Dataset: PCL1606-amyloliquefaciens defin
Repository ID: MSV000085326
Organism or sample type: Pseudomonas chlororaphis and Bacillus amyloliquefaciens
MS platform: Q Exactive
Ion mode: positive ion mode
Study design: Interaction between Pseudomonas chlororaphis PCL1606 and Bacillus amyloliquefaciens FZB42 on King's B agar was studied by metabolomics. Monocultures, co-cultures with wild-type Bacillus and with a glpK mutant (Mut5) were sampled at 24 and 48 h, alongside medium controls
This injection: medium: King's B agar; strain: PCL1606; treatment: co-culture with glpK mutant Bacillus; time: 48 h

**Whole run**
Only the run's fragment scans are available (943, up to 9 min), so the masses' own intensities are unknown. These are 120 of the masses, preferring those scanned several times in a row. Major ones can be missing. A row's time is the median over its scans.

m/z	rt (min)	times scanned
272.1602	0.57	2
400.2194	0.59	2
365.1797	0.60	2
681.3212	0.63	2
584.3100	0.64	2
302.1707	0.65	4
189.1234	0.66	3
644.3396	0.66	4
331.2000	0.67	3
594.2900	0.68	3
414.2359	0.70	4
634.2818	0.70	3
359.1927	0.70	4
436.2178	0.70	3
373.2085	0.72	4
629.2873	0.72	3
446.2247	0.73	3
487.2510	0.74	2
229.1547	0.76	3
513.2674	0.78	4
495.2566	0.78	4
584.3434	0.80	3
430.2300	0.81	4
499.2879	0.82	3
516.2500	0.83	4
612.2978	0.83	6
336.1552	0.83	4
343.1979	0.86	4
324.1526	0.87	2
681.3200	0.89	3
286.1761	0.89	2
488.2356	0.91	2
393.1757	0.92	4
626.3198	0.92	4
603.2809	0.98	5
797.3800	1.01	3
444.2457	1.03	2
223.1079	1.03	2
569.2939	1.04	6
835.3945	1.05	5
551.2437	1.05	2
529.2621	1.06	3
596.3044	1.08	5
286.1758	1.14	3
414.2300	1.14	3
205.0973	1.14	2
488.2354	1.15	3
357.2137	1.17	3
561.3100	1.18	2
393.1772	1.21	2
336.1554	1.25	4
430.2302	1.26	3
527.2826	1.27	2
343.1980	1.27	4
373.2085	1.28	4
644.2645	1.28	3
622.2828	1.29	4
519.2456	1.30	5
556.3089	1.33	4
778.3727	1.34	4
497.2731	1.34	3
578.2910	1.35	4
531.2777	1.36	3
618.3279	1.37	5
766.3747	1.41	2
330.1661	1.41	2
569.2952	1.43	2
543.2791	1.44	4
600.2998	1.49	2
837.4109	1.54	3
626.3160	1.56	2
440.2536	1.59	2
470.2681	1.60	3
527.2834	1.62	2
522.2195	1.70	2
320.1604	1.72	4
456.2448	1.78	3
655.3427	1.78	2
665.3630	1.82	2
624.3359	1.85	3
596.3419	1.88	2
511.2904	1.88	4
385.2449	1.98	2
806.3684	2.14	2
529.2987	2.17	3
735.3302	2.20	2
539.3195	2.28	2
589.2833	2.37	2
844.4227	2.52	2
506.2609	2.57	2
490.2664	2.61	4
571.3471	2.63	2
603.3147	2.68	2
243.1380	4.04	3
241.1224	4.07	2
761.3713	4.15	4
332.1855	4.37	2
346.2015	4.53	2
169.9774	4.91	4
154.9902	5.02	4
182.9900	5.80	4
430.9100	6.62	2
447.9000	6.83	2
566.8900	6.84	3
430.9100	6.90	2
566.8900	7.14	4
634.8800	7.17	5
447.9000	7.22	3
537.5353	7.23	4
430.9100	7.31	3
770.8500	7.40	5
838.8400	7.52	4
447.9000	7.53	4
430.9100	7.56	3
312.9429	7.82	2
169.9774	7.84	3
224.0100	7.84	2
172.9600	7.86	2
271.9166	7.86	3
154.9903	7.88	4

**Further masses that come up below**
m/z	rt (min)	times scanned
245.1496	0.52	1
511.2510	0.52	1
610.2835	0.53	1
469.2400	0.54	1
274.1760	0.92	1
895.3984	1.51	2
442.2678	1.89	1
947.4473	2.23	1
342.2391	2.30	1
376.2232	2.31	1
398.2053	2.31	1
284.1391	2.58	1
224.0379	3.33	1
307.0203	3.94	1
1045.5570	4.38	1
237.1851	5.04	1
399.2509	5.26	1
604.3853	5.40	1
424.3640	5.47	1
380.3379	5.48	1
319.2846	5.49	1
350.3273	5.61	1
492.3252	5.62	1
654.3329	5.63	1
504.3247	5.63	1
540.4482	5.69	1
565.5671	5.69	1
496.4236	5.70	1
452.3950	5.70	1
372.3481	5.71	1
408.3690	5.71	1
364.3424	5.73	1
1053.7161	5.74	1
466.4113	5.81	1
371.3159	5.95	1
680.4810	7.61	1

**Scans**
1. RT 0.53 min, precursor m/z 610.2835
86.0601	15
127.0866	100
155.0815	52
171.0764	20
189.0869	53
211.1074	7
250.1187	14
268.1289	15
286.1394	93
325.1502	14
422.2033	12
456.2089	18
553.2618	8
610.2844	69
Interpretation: Tentatively NCC(=O)N1CCCC1C(=O)N1CC(O)CC1C(=O)NCC(=O)N1CCCC1C(=O)N1CC(O)CC1C(=O)NCC(=O)O or a related isomer (C26H39N7O10, [M+H]+).
Peak formulas, by exact mass: 86.0601 = C4H8NO+; 127.0866 = C6H11N2O+; 155.0815 = C7H11N2O2+; 171.0764 = C7H11N2O3+; 189.0869 = C7H13N2O4+; 211.1074 = C10H15N2O3+; 250.1187 = C12H16N3O3+; 268.1289 = C12H18N3O4+; 286.1394 = C12H20N3O5+; 456.2089 = C19H30N5O8+; 553.2618 = C24H37N6O9+; 610.2844 = C26H40N7O10+ (precursor)

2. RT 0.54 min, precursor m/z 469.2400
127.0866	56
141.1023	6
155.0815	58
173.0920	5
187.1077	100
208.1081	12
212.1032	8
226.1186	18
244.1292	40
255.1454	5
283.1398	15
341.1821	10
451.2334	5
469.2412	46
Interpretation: Tentatively CC(NC(=O)C1CCCN1C(=O)CNC(=O)C(C)NC(=O)C1CCCN1C(=O)CN)C(=O)O or a related isomer (C20H32N6O7, [M+H]+). Class: Polypeptides.
Peak formulas, by exact mass: 127.0866 = C6H11N2O+; 141.1023 = C7H13N2O+; 155.0815 = C7H11N2O2+; 173.0920 = C7H13N2O3+; 187.1077 = C8H15N2O3+; 208.1081 = C10H14N3O2+; 212.1032 = C9H14N3O3+; 226.1186 = C10H16N3O3+; 244.1292 = C10H18N3O4+; 255.1454 = C11H19N4O3+; 283.1398 = C12H19N4O4+; 341.1821 = C15H25N4O5+; 469.2412 = C20H33N6O7+ (precursor)

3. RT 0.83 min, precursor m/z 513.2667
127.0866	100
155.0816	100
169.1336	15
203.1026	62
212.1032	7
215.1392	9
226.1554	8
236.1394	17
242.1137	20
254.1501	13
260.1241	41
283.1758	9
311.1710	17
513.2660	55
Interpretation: Likely CC(C)C(NC(=O)C1CCCN1C(=O)CN)C(=O)NCC(=O)N1CCCC1C(=O)NC(CO)C(=O)O or a close isomer (C22H36N6O8, [M+H]+). Class: Polypeptides.
Peak formulas, by exact mass: 127.0866 = C6H11N2O+; 155.0816 = C7H11N2O2+; 169.1336 = C9H17N2O+; 203.1026 = C8H15N2O4+; 212.1032 = C9H14N3O3+; 215.1392 = C10H19N2O3+; 226.1554 = C11H20N3O2+; 236.1394 = C12H18N3O2+; 242.1137 = C10H16N3O4+; 254.1501 = C12H20N3O3+; 260.1241 = C10H18N3O5+; 513.2660 = C22H37N6O8+ (precursor)

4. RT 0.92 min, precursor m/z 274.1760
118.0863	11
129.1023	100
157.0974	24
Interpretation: Tentatively Gly-Val-Val, CC(C)C(NC(=O)C(NC(=O)CN)C(C)C)C(=O)O or a related isomer (C12H23N3O4, [M+H]+).
Peak formulas, by exact mass: 118.0863 = C5H12NO2+; 129.1023 = C6H13N2O+; 157.0974 = C7H13N2O2+

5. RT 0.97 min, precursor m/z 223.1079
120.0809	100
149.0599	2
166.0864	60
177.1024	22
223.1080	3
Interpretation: C11H14N2O3, seen as [M+H]+. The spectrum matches Glycyl-L-phenylalanine, c1cccc(CC(NC(=O)CN)C(=O)O)c1 (MSI level 2).
Peak formulas, by exact mass: 120.0809 = C8H10N+ phenylalanine immonium; 149.0599 = C9H9O2+ (piece *C(Cc1ccccc1)C(=O)O); 166.0864 = C9H12NO2+ (piece *NC(Cc1ccccc1)C(=O)O); 177.1024 = C10H13N2O+; 223.1080 = C11H15N2O3+ (precursor)

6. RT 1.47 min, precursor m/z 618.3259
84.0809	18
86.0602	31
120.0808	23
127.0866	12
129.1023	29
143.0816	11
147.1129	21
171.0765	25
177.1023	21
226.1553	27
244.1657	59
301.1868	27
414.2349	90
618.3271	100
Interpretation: Likely NCCCCC(NC(=O)C1CCCN1C(=O)CNC(=O)C1CC(O)CN1C(=O)C(Cc1ccccc1)NC(=O)CN)C(=O)O or a close isomer (C29H43N7O8, [M+H]+). Class: Carboxylic acids and derivatives.
Peak formulas, by exact mass: 84.0809 = C5H10N+; 86.0602 = C4H8NO+; 120.0808 = C8H10N+; 127.0866 = C6H11N2O+; 129.1023 = C6H13N2O+; 143.0816 = C6H11N2O2+; 147.1129 = C6H15N2O2+; 171.0765 = C7H11N2O3+; 177.1023 = C10H13N2O+; 226.1553 = C11H20N3O2+; 244.1657 = C11H22N3O3+; 301.1868 = C13H25N4O4+; 414.2349 = C18H32N5O6+; 618.3271 = C29H44N7O8+ (precursor)

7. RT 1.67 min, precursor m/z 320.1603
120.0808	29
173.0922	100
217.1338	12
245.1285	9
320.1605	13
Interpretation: Likely Phe-Pro-Gly, NC(Cc1ccccc1)C(=O)N1CCCC1C(=O)NCC(=O)O or a close isomer (C16H21N3O4, [M+H]+). Class: Carboxylic acids and derivatives.
Peak formulas, by exact mass: 120.0808 = C8H10N+; 173.0922 = C7H13N2O3+; 217.1338 = C13H17N2O+; 245.1285 = C14H17N2O2+; 320.1605 = C16H22N3O4+ (precursor)

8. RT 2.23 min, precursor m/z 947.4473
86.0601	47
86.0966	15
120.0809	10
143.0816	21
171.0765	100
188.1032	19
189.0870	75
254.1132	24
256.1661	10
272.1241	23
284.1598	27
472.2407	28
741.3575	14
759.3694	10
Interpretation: Tentatively CC(C)CC(NC(=O)CNC(=O)C1CC(O)CN1C(=O)C(NC(=O)CNC(=O)C1CC(O)CN1C(=O)C(Cc1ccccc1)NC(=O)CN)C(C)O)C(=O)N1CC(O)CC1C(=O)NCC(=O)O or a related isomer (C42H62N10O15, [M+H]+). Class: Carboxylic acids and derivatives.
Peak formulas, by exact mass: 86.0601 = C4H8NO+; 86.0966 = C5H12N+; 120.0809 = C8H10N+; 143.0816 = C6H11N2O2+; 171.0765 = C7H11N2O3+; 188.1032 = C7H14N3O3+; 189.0870 = C7H13N2O4+; 254.1132 = C11H16N3O4+; 256.1661 = C12H22N3O3+; 272.1241 = C11H18N3O5+; 284.1598 = C13H22N3O4+

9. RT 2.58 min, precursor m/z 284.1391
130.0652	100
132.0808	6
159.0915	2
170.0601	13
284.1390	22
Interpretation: [M+H]+, C16H17N3O2, O=C1NC(Cc2c[nH]c3ccccc23)C(=O)N2CCCC12, cyclo(L-Trp-L-Pro) [level 2]. Class: Organic acids and derivatives / Carboxylic acids and derivatives.
Peak formulas, by exact mass: 130.0652 = C9H8N+ indolylmethyl (quinolinium); 132.0808 = C9H10N+ (piece *Cc1c[nH]c2ccccc12); 159.0915 = C10H11N2+ tryptophan immonium; 170.0601 = C11H8NO+; 284.1390 = C16H18N3O2+ (precursor)

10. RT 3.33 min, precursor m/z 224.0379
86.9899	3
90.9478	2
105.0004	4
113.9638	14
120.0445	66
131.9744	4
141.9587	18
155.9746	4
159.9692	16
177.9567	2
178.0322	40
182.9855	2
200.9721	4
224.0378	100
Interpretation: C10H9NO3S, seen as [M+H]+; assigned to Dihydroaeruginoic acid, O=C(O)C1CSC(c2ccccc2O)=N1. Class: Carboxylic acids and derivatives.
Structure candidates for C10H9NO3S [M+H]+, most likely first: 0.93 Dihydroaeruginoic acid, O=C(O)C1CSC(c2ccccc2O)=N1; 0.07 other
Peak formulas, by exact mass: 86.9899 = C3H3OS+; 105.0004 = C3H5O2S+; 113.9638 = C3NO2S+; 120.0445 = C7H6NO+; 131.9744 = C3H2NO3S+; 141.9587 = C4NO3S+; 178.0322 = C9H8NOS+; 224.0378 = C10H10NO3S+ (precursor)

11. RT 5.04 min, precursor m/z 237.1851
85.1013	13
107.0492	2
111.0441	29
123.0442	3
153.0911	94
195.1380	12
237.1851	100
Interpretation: [M+H]+, C15H24O2, C(C)CCCCc1c(O)cc(CCC)cc1O, 2-n-hexyl-5-n-propylresorcinol [level 2]. Class: Benzenoids / Benzene and substituted derivatives.
Peak formulas, by exact mass: 85.1013 = C6H13+ (piece *CCCCCC); 107.0492 = C7H7O+; 111.0441 = C6H7O2+; 123.0442 = C7H7O2+; 153.0911 = C9H13O2+ (piece *c1c(O)cc(CCC)cc1O); 195.1380 = C12H19O2+; 237.1851 = C15H25O2+ (precursor)

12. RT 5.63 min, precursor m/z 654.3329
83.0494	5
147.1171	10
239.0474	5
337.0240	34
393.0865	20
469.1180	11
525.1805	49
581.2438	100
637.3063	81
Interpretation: Tentatively CC(C)(C)c1ccc(OP2(=O)OCC3(CO2)COP(=O)(Oc2ccc(C(C)(C)C)cc2C(C)(C)C)OC3)c(C(C)(C)C)c1 (C33H50O8P2, [M+NH4]+). Class: Organic phosphoric acids and derivatives.
Structure candidates for C33H50O8P2 [M+NH4]+, most likely first: 0.66 CC(C)(C)c1ccc(OP2(=O)OCC3(CO2)COP(=O)(Oc2ccc(C(C)(C)C)cc2C(C)(C)C)OC3)c(C(C)(C)C)c1; 0.34 other
Peak formulas, by exact mass: 83.0494 = C5H7O+; 147.1171 = C11H15+; 239.0474 = C11H12O4P+; 337.0240 = C11H15O8P2+; 393.0865 = C15H23O8P2+; 469.1180 = C21H27O8P2+; 525.1805 = C25H35O8P2+; 581.2438 = C29H43O8P2+; 637.3063 = C33H51O8P2+

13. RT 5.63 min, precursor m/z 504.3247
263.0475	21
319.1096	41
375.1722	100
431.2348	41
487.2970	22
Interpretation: Tentatively CC(C)(C)c1cc2c(c(C(C)(C)C)c1)OP(=O)(O)Oc1c(cc(C(C)(C)C)cc1C(C)(C)C)C2 (C29H43O4P, [M+NH4]+).
Structure candidates for C29H43O4P [M+NH4]+, most likely first: 0.63 CC(C)(C)c1cc2c(c(C(C)(C)C)c1)OP(=O)(O)Oc1c(cc(C(C)(C)C)cc1C(C)(C)C)C2; 0.37 other
Peak formulas, by exact mass: 263.0475 = C13H12O4P+; 319.1096 = C17H20O4P+; 375.1722 = C21H28O4P+; 431.2348 = C25H36O4P+; 487.2970 = C29H44O4P+

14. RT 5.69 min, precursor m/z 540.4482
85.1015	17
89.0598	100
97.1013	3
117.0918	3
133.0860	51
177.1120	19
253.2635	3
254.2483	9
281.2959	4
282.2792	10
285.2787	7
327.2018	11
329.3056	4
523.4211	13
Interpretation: Tentatively CCCCCCCCCCCCCCOCCOCCOCCOCCOCCOCCOCCO or a related isomer (C28H58O8, [M+NH4]+).
Peak formulas, by exact mass: 85.1015 = C6H13+; 254.2483 = C16H32NO+; 282.2792 = C18H36NO+; 285.2787 = C18H37O2+; 327.2018 = C14H31O8+; 523.4211 = C28H59O8+

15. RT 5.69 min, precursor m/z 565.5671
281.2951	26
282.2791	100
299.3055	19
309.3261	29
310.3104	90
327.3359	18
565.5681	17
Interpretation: Likely N-[2-(hexadecanoylamino)ethyl]octadecanamide, CCCCCCCCCCCCCCCCCC(=O)NCCNC(=O)CCCCCCCCCCCCCCC or a close isomer (C36H72N2O2, [M+H]+).
Peak formulas, by exact mass: 281.2951 = C18H37N2+; 282.2791 = C18H36NO+; 299.3055 = C18H39N2O+; 309.3261 = C20H41N2+; 310.3104 = C20H40NO+; 327.3359 = C20H43N2O+; 565.5681 = C36H73N2O2+ (precursor)

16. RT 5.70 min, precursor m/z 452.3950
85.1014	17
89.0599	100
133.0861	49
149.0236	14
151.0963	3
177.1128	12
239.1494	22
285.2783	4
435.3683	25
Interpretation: Tentatively CCCCCCCCCCCCCCOCCOCCOCCOCCOCCO or a related isomer (C24H50O6, [M+NH4]+). Class: Organooxygen compounds.
Peak formulas, by exact mass: 85.1014 = C6H13+; 239.1494 = C10H23O6+; 435.3683 = C24H51O6+

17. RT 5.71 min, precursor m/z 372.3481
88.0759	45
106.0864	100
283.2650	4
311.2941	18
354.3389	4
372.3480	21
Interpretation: Likely N,N-bis(2-hydroxyethyl)octadecanamide, CCCCCCCCCCCCCCCCCC(=O)N(CCO)CCO or a close isomer (C22H45NO3, [M+H]+). Class: Fatty Acyls.
Peak formulas, by exact mass: 88.0759 = C4H10NO+; 106.0864 = C4H12NO2+; 311.2941 = C20H39O2+; 372.3480 = C22H46NO3+ (precursor)

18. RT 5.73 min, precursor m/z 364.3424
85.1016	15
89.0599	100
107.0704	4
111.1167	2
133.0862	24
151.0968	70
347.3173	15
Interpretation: Tentatively 2-[2-(2-tetradecoxyethoxy)ethoxy]ethanol, CCCCCCCCCCCCCCOCCOCCOCCO or a related isomer (C20H42O4, [M+NH4]+).
Peak formulas, by exact mass: 85.1016 = C6H13+; 151.0968 = C6H15O4+

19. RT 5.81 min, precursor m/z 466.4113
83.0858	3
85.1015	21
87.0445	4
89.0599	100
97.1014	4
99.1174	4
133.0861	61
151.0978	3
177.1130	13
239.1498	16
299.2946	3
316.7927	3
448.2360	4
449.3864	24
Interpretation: Tentatively CCCCCCCCCCCCCCCOCCOCCOCCOCCOCCO or a related isomer (C25H52O6, [M+NH4]+).
Peak formulas, by exact mass: 85.1015 = C6H13+; 97.1014 = C7H13+; 99.1174 = C7H15+; 239.1498 = C10H23O6+

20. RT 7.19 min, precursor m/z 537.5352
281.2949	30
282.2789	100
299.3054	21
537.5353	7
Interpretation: Likely N-[2-(hexadecanoylamino)ethyl]hexadecanamide, CCCCCCCCCCCCCCCC(=O)NCCNC(=O)CCCCCCCCCCCCCCC or a close isomer (C34H68N2O2, [M+H]+).
Peak formulas, by exact mass: 281.2949 = C18H37N2+; 282.2789 = C18H36NO+; 299.3054 = C18H39N2O+; 537.5353 = C34H69N2O2+ (precursor)

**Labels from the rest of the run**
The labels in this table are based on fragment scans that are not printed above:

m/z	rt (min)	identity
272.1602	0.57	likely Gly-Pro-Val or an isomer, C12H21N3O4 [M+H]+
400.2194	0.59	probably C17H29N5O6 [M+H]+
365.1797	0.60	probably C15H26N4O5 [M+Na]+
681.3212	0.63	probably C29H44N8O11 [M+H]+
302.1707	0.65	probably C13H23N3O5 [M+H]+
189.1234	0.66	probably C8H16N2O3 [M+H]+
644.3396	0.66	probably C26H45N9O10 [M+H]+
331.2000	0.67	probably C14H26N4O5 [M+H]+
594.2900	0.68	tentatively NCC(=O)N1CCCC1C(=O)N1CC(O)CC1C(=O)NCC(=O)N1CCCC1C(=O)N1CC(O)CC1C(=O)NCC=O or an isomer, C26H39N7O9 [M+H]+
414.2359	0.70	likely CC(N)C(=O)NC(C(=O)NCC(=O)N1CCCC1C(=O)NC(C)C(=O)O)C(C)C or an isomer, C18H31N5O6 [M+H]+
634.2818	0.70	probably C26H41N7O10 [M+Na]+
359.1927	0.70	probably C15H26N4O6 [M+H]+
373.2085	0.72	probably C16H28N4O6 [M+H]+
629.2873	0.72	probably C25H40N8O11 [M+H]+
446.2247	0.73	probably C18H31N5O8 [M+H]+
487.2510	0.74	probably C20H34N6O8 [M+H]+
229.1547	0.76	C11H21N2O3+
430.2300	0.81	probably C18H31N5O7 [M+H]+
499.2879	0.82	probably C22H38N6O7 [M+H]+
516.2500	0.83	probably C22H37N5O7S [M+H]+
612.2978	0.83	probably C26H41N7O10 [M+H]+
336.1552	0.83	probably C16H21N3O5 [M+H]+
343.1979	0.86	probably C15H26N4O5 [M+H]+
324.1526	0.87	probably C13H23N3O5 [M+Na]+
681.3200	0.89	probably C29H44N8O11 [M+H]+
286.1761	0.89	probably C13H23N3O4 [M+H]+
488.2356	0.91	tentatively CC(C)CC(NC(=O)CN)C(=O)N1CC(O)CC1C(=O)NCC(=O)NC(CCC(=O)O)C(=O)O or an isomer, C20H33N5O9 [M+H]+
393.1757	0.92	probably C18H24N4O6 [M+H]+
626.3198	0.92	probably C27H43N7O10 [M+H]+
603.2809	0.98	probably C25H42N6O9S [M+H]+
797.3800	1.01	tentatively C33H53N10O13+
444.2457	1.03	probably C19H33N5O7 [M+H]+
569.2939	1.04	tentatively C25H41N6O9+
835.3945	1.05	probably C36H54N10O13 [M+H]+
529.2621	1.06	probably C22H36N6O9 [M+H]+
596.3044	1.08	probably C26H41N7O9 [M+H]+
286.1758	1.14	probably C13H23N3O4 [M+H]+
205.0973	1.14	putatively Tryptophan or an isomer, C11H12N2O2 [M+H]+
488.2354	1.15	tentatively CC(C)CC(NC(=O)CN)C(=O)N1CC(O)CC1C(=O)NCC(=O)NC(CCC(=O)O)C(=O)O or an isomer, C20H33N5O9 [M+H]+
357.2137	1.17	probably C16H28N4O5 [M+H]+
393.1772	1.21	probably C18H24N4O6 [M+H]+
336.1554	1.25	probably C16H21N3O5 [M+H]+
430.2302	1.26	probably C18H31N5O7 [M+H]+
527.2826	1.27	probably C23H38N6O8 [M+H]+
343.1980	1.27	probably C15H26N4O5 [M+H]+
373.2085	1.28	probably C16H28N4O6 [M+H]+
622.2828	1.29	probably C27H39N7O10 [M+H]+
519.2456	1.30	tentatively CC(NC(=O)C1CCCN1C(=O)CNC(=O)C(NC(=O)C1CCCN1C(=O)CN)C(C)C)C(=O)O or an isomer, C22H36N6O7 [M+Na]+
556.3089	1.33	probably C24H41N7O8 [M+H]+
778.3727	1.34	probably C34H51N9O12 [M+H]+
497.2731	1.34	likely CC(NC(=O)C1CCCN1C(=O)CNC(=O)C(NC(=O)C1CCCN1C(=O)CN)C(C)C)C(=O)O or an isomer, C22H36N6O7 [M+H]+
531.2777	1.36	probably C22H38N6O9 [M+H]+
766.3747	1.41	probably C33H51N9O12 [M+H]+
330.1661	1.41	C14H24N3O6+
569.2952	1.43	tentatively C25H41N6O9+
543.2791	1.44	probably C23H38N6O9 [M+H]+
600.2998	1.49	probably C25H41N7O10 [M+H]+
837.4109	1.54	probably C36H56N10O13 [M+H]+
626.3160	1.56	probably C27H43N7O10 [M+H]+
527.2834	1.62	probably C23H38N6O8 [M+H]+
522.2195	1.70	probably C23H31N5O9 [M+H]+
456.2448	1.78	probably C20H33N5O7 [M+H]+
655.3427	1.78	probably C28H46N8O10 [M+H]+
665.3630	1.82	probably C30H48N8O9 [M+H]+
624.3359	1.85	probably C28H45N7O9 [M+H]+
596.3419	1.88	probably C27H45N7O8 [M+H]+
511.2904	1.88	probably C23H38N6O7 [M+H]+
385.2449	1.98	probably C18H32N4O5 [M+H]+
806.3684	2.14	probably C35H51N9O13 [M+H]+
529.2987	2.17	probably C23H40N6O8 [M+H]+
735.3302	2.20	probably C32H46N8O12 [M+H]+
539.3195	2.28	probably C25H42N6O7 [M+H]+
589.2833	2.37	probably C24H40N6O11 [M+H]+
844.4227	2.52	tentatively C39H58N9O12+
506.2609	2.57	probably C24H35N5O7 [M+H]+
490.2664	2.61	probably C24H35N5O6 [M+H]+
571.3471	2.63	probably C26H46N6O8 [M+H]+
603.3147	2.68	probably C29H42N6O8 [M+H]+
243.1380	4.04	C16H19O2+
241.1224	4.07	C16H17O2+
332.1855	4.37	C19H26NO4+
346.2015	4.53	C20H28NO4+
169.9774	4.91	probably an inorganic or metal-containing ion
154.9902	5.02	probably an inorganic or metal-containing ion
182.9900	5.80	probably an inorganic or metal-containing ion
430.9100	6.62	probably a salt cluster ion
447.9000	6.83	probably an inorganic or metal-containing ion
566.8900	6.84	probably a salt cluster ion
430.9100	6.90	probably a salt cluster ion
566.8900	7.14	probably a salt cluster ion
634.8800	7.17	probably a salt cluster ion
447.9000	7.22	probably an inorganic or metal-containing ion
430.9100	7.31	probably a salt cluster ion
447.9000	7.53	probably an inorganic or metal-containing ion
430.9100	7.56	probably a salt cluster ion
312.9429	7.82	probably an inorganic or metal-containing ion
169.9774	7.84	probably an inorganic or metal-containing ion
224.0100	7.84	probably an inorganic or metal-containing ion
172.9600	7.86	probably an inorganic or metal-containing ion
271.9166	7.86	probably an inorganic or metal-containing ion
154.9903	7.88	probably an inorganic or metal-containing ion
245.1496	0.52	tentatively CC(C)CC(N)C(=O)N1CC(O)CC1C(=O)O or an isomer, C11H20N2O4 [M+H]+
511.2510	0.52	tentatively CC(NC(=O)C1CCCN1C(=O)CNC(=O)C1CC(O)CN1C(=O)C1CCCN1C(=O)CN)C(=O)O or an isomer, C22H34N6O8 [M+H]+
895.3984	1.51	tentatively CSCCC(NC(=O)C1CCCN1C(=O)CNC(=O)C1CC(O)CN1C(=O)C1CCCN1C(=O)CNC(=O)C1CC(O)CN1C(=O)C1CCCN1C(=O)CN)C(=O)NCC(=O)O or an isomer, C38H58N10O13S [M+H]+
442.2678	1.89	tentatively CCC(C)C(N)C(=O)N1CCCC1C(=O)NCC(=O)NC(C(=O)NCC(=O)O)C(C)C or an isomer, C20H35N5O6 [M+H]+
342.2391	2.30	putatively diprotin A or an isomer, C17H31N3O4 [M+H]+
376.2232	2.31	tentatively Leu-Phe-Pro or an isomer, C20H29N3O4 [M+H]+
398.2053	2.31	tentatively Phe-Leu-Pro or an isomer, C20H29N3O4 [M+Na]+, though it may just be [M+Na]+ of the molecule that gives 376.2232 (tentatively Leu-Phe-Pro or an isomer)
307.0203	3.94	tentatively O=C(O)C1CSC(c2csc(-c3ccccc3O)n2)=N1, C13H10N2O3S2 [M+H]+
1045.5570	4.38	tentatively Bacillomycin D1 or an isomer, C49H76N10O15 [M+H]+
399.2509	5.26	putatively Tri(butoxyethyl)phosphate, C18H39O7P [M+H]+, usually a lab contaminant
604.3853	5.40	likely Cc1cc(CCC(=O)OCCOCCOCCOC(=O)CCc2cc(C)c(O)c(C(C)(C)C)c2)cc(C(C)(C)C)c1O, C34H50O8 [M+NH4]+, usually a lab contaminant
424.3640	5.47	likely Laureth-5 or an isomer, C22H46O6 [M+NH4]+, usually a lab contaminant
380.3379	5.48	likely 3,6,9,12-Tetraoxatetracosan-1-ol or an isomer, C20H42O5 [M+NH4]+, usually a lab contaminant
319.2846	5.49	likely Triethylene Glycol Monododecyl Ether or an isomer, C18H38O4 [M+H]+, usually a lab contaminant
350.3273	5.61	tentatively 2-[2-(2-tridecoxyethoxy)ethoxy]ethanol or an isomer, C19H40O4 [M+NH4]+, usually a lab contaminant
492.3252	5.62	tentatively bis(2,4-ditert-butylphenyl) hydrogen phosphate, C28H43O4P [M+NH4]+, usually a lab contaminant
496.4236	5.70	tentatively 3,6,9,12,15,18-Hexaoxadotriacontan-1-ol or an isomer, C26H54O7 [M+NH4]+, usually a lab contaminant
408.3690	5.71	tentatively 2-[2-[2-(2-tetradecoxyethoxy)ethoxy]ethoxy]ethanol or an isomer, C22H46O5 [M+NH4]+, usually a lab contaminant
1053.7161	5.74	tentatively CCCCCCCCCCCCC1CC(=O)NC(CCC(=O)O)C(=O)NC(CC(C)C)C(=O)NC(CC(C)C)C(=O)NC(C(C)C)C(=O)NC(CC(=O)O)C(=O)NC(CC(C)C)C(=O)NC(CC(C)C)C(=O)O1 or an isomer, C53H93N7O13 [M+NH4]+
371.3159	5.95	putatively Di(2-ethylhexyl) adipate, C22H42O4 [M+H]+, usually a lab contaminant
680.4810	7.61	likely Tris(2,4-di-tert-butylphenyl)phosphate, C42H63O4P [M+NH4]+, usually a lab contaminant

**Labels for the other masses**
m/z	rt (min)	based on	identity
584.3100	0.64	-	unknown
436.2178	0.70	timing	probably [M+Na]+ of the molecule that gives 414.2359 (C18H31N5O6)
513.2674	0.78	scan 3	likely CC(C)C(NC(=O)C1CCCN1C(=O)CN)C(=O)NCC(=O)N1CCCC1C(=O)NC(CO)C(=O)O or an isomer, C22H36N6O8 [M+H]+
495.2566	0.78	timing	probably [M+H-H2O]+ of the molecule that gives 513.2674 (C22H36N6O8)
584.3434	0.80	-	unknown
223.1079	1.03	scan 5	putatively Glycyl-L-phenylalanine, C11H14N2O3 [M+H]+
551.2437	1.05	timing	probably [M+Na]+ of the molecule that gives 529.2621 (C22H36N6O9)
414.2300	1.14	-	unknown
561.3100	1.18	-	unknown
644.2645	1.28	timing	probably [M+Na]+ of the molecule that gives 622.2828 (C27H39N7O10)
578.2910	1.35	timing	probably [M+Na]+ of the molecule that gives 556.3089 (C24H41N7O8)
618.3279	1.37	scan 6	likely NCCCCC(NC(=O)C1CCCN1C(=O)CNC(=O)C1CC(O)CN1C(=O)C(Cc1ccccc1)NC(=O)CN)C(=O)O or an isomer, C29H43N7O8 [M+H]+
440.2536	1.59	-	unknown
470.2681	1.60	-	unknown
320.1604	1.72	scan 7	likely Phe-Pro-Gly or an isomer, C16H21N3O4 [M+H]+
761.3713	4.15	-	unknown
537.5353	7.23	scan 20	likely N-[2-(hexadecanoylamino)ethyl]hexadecanamide or an isomer, C34H68N2O2 [M+H]+, usually a lab contaminant
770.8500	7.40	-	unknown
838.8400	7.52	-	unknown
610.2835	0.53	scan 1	tentatively NCC(=O)N1CCCC1C(=O)N1CC(O)CC1C(=O)NCC(=O)N1CCCC1C(=O)N1CC(O)CC1C(=O)NCC(=O)O or an isomer, C26H39N7O10 [M+H]+
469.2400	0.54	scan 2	tentatively CC(NC(=O)C1CCCN1C(=O)CNC(=O)C(C)NC(=O)C1CCCN1C(=O)CN)C(=O)O or an isomer, C20H32N6O7 [M+H]+
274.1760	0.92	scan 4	tentatively Gly-Val-Val or an isomer, C12H23N3O4 [M+H]+
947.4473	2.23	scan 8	tentatively CC(C)CC(NC(=O)CNC(=O)C1CC(O)CN1C(=O)C(NC(=O)CNC(=O)C1CC(O)CN1C(=O)C(Cc1ccccc1)NC(=O)CN)C(C)O)C(=O)N1CC(O)CC1C(=O)NCC(=O)O or an isomer, C42H62N10O15 [M+H]+
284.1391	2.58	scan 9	putatively cyclo(L-Trp-L-Pro), C16H17N3O2 [M+H]+
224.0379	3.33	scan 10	Dihydroaeruginoic acid, C10H9NO3S [M+H]+
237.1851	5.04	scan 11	putatively 2-n-hexyl-5-n-propylresorcinol, C15H24O2 [M+H]+
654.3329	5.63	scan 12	tentatively CC(C)(C)c1ccc(OP2(=O)OCC3(CO2)COP(=O)(Oc2ccc(C(C)(C)C)cc2C(C)(C)C)OC3)c(C(C)(C)C)c1, C33H50O8P2 [M+NH4]+, usually a lab contaminant
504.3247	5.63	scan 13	tentatively CC(C)(C)c1cc2c(c(C(C)(C)C)c1)OP(=O)(O)Oc1c(cc(C(C)(C)C)cc1C(C)(C)C)C2, C29H43O4P [M+NH4]+, usually a lab contaminant
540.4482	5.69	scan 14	tentatively CCCCCCCCCCCCCCOCCOCCOCCOCCOCCOCCOCCO or an isomer, C28H58O8 [M+NH4]+, usually a lab contaminant
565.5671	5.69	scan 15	likely N-[2-(hexadecanoylamino)ethyl]octadecanamide or an isomer, C36H72N2O2 [M+H]+, usually a lab contaminant
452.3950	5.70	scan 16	tentatively CCCCCCCCCCCCCCOCCOCCOCCOCCOCCO or an isomer, C24H50O6 [M+NH4]+, usually a lab contaminant
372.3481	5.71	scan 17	likely N,N-bis(2-hydroxyethyl)octadecanamide or an isomer, C22H45NO3 [M+H]+, usually a lab contaminant
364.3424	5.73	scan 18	tentatively 2-[2-(2-tetradecoxyethoxy)ethoxy]ethanol or an isomer, C20H42O4 [M+NH4]+, usually a lab contaminant
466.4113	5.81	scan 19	tentatively CCCCCCCCCCCCCCCOCCOCCOCCOCCOCCO or an isomer, C25H52O6 [M+NH4]+, usually a lab contaminant

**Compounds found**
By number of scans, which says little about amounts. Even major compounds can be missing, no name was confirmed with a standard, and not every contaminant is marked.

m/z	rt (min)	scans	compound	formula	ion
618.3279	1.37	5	likely NCCCCC(NC(=O)C1CCCN1C(=O)CNC(=O)C1CC(O)CN1C(=O)C(Cc1ccccc1)NC(=O)CN)C(=O)O or an isomer	C29H43N7O8	[M+H]+
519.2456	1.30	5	tentatively CC(NC(=O)C1CCCN1C(=O)CNC(=O)C(NC(=O)C1CCCN1C(=O)CN)C(C)C)C(=O)O or an isomer	C22H36N6O7	[M+Na]+
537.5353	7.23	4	likely N-[2-(hexadecanoylamino)ethyl]hexadecanamide or an isomer, usually a lab contaminant	C34H68N2O2	[M+H]+
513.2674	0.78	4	likely CC(C)C(NC(=O)C1CCCN1C(=O)CN)C(=O)NCC(=O)N1CCCC1C(=O)NC(CO)C(=O)O or an isomer	C22H36N6O8	[M+H]+
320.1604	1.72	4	likely Phe-Pro-Gly or an isomer	C16H21N3O4	[M+H]+
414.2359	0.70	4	likely CC(N)C(=O)NC(C(=O)NCC(=O)N1CCCC1C(=O)NC(C)C(=O)O)C(C)C or an isomer	C18H31N5O6	[M+H]+
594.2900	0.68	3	tentatively NCC(=O)N1CCCC1C(=O)N1CC(O)CC1C(=O)NCC(=O)N1CCCC1C(=O)N1CC(O)CC1C(=O)NCC=O or an isomer	C26H39N7O9	[M+H]+
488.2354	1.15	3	tentatively CC(C)CC(NC(=O)CN)C(=O)N1CC(O)CC1C(=O)NCC(=O)NC(CCC(=O)O)C(=O)O or an isomer	C20H33N5O9	[M+H]+
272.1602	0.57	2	likely Gly-Pro-Val or an isomer	C12H21N3O4	[M+H]+
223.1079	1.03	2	putatively Glycyl-L-phenylalanine	C11H14N2O3	[M+H]+
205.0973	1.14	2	putatively Tryptophan or an isomer	C11H12N2O2	[M+H]+
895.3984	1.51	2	tentatively CSCCC(NC(=O)C1CCCN1C(=O)CNC(=O)C1CC(O)CN1C(=O)C1CCCN1C(=O)CNC(=O)C1CC(O)CN1C(=O)C1CCCN1C(=O)CN)C(=O)NCC(=O)O or an isomer	C38H58N10O13S	[M+H]+
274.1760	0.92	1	tentatively Gly-Val-Val or an isomer	C12H23N3O4	[M+H]+
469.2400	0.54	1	tentatively CC(NC(=O)C1CCCN1C(=O)CNC(=O)C(C)NC(=O)C1CCCN1C(=O)CN)C(=O)O or an isomer	C20H32N6O7	[M+H]+
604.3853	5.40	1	likely Cc1cc(CCC(=O)OCCOCCOCCOC(=O)CCc2cc(C)c(O)c(C(C)(C)C)c2)cc(C(C)(C)C)c1O, usually a lab contaminant	C34H50O8	[M+NH4]+
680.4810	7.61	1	likely Tris(2,4-di-tert-butylphenyl)phosphate, usually a lab contaminant	C42H63O4P	[M+NH4]+
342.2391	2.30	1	putatively diprotin A or an isomer	C17H31N3O4	[M+H]+
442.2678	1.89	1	tentatively CCC(C)C(N)C(=O)N1CCCC1C(=O)NCC(=O)NC(C(=O)NCC(=O)O)C(C)C or an isomer	C20H35N5O6	[M+H]+
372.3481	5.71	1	likely N,N-bis(2-hydroxyethyl)octadecanamide or an isomer, usually a lab contaminant	C22H45NO3	[M+H]+
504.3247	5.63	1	tentatively CC(C)(C)c1cc2c(c(C(C)(C)C)c1)OP(=O)(O)Oc1c(cc(C(C)(C)C)cc1C(C)(C)C)C2, usually a lab contaminant	C29H43O4P	[M+NH4]+
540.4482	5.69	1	tentatively CCCCCCCCCCCCCCOCCOCCOCCOCCOCCOCCOCCO or an isomer, usually a lab contaminant	C28H58O8	[M+NH4]+
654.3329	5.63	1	tentatively CC(C)(C)c1ccc(OP2(=O)OCC3(CO2)COP(=O)(Oc2ccc(C(C)(C)C)cc2C(C)(C)C)OC3)c(C(C)(C)C)c1, usually a lab contaminant	C33H50O8P2	[M+NH4]+
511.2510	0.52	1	tentatively CC(NC(=O)C1CCCN1C(=O)CNC(=O)C1CC(O)CN1C(=O)C1CCCN1C(=O)CN)C(=O)O or an isomer	C22H34N6O8	[M+H]+
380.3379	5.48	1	likely 3,6,9,12-Tetraoxatetracosan-1-ol or an isomer, usually a lab contaminant	C20H42O5	[M+NH4]+
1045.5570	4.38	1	tentatively Bacillomycin D1 or an isomer	C49H76N10O15	[M+H]+
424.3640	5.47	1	likely Laureth-5 or an isomer, usually a lab contaminant	C22H46O6	[M+NH4]+
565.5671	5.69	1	likely N-[2-(hexadecanoylamino)ethyl]octadecanamide or an isomer, usually a lab contaminant	C36H72N2O2	[M+H]+
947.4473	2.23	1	tentatively CC(C)CC(NC(=O)CNC(=O)C1CC(O)CN1C(=O)C(NC(=O)CNC(=O)C1CC(O)CN1C(=O)C(Cc1ccccc1)NC(=O)CN)C(C)O)C(=O)N1CC(O)CC1C(=O)NCC(=O)O or an isomer	C42H62N10O15	[M+H]+
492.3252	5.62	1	tentatively bis(2,4-ditert-butylphenyl) hydrogen phosphate, usually a lab contaminant	C28H43O4P	[M+NH4]+
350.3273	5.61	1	tentatively 2-[2-(2-tridecoxyethoxy)ethoxy]ethanol or an isomer, usually a lab contaminant	C19H40O4	[M+NH4]+
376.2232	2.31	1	tentatively Leu-Phe-Pro or an isomer	C20H29N3O4	[M+H]+
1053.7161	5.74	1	tentatively CCCCCCCCCCCCC1CC(=O)NC(CCC(=O)O)C(=O)NC(CC(C)C)C(=O)NC(CC(C)C)C(=O)NC(C(C)C)C(=O)NC(CC(=O)O)C(=O)NC(CC(C)C)C(=O)NC(CC(C)C)C(=O)O1 or an isomer	C53H93N7O13	[M+NH4]+
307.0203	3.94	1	tentatively O=C(O)C1CSC(c2csc(-c3ccccc3O)n2)=N1	C13H10N2O3S2	[M+H]+
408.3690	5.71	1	tentatively 2-[2-[2-(2-tetradecoxyethoxy)ethoxy]ethoxy]ethanol or an isomer, usually a lab contaminant	C22H46O5	[M+NH4]+
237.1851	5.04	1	putatively 2-n-hexyl-5-n-propylresorcinol	C15H24O2	[M+H]+
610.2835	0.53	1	tentatively NCC(=O)N1CCCC1C(=O)N1CC(O)CC1C(=O)NCC(=O)N1CCCC1C(=O)N1CC(O)CC1C(=O)NCC(=O)O or an isomer	C26H39N7O10	[M+H]+
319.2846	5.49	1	likely Triethylene Glycol Monododecyl Ether or an isomer, usually a lab contaminant	C18H38O4	[M+H]+
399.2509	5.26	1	putatively Tri(butoxyethyl)phosphate, usually a lab contaminant	C18H39O7P	[M+H]+
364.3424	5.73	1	tentatively 2-[2-(2-tetradecoxyethoxy)ethoxy]ethanol or an isomer, usually a lab contaminant	C20H42O4	[M+NH4]+
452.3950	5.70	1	tentatively CCCCCCCCCCCCCCOCCOCCOCCOCCOCCO or an isomer, usually a lab contaminant	C24H50O6	[M+NH4]+
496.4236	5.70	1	tentatively 3,6,9,12,15,18-Hexaoxadotriacontan-1-ol or an isomer, usually a lab contaminant	C26H54O7	[M+NH4]+
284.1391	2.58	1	putatively cyclo(L-Trp-L-Pro)	C16H17N3O2	[M+H]+
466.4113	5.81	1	tentatively CCCCCCCCCCCCCCCOCCOCCOCCOCCOCCO or an isomer, usually a lab contaminant	C25H52O6	[M+NH4]+
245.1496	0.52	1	tentatively CC(C)CC(N)C(=O)N1CC(O)CC1C(=O)O or an isomer	C11H20N2O4	[M+H]+
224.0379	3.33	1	Dihydroaeruginoic acid	C10H9NO3S	[M+H]+
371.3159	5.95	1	putatively Di(2-ethylhexyl) adipate, usually a lab contaminant	C22H42O4	[M+H]+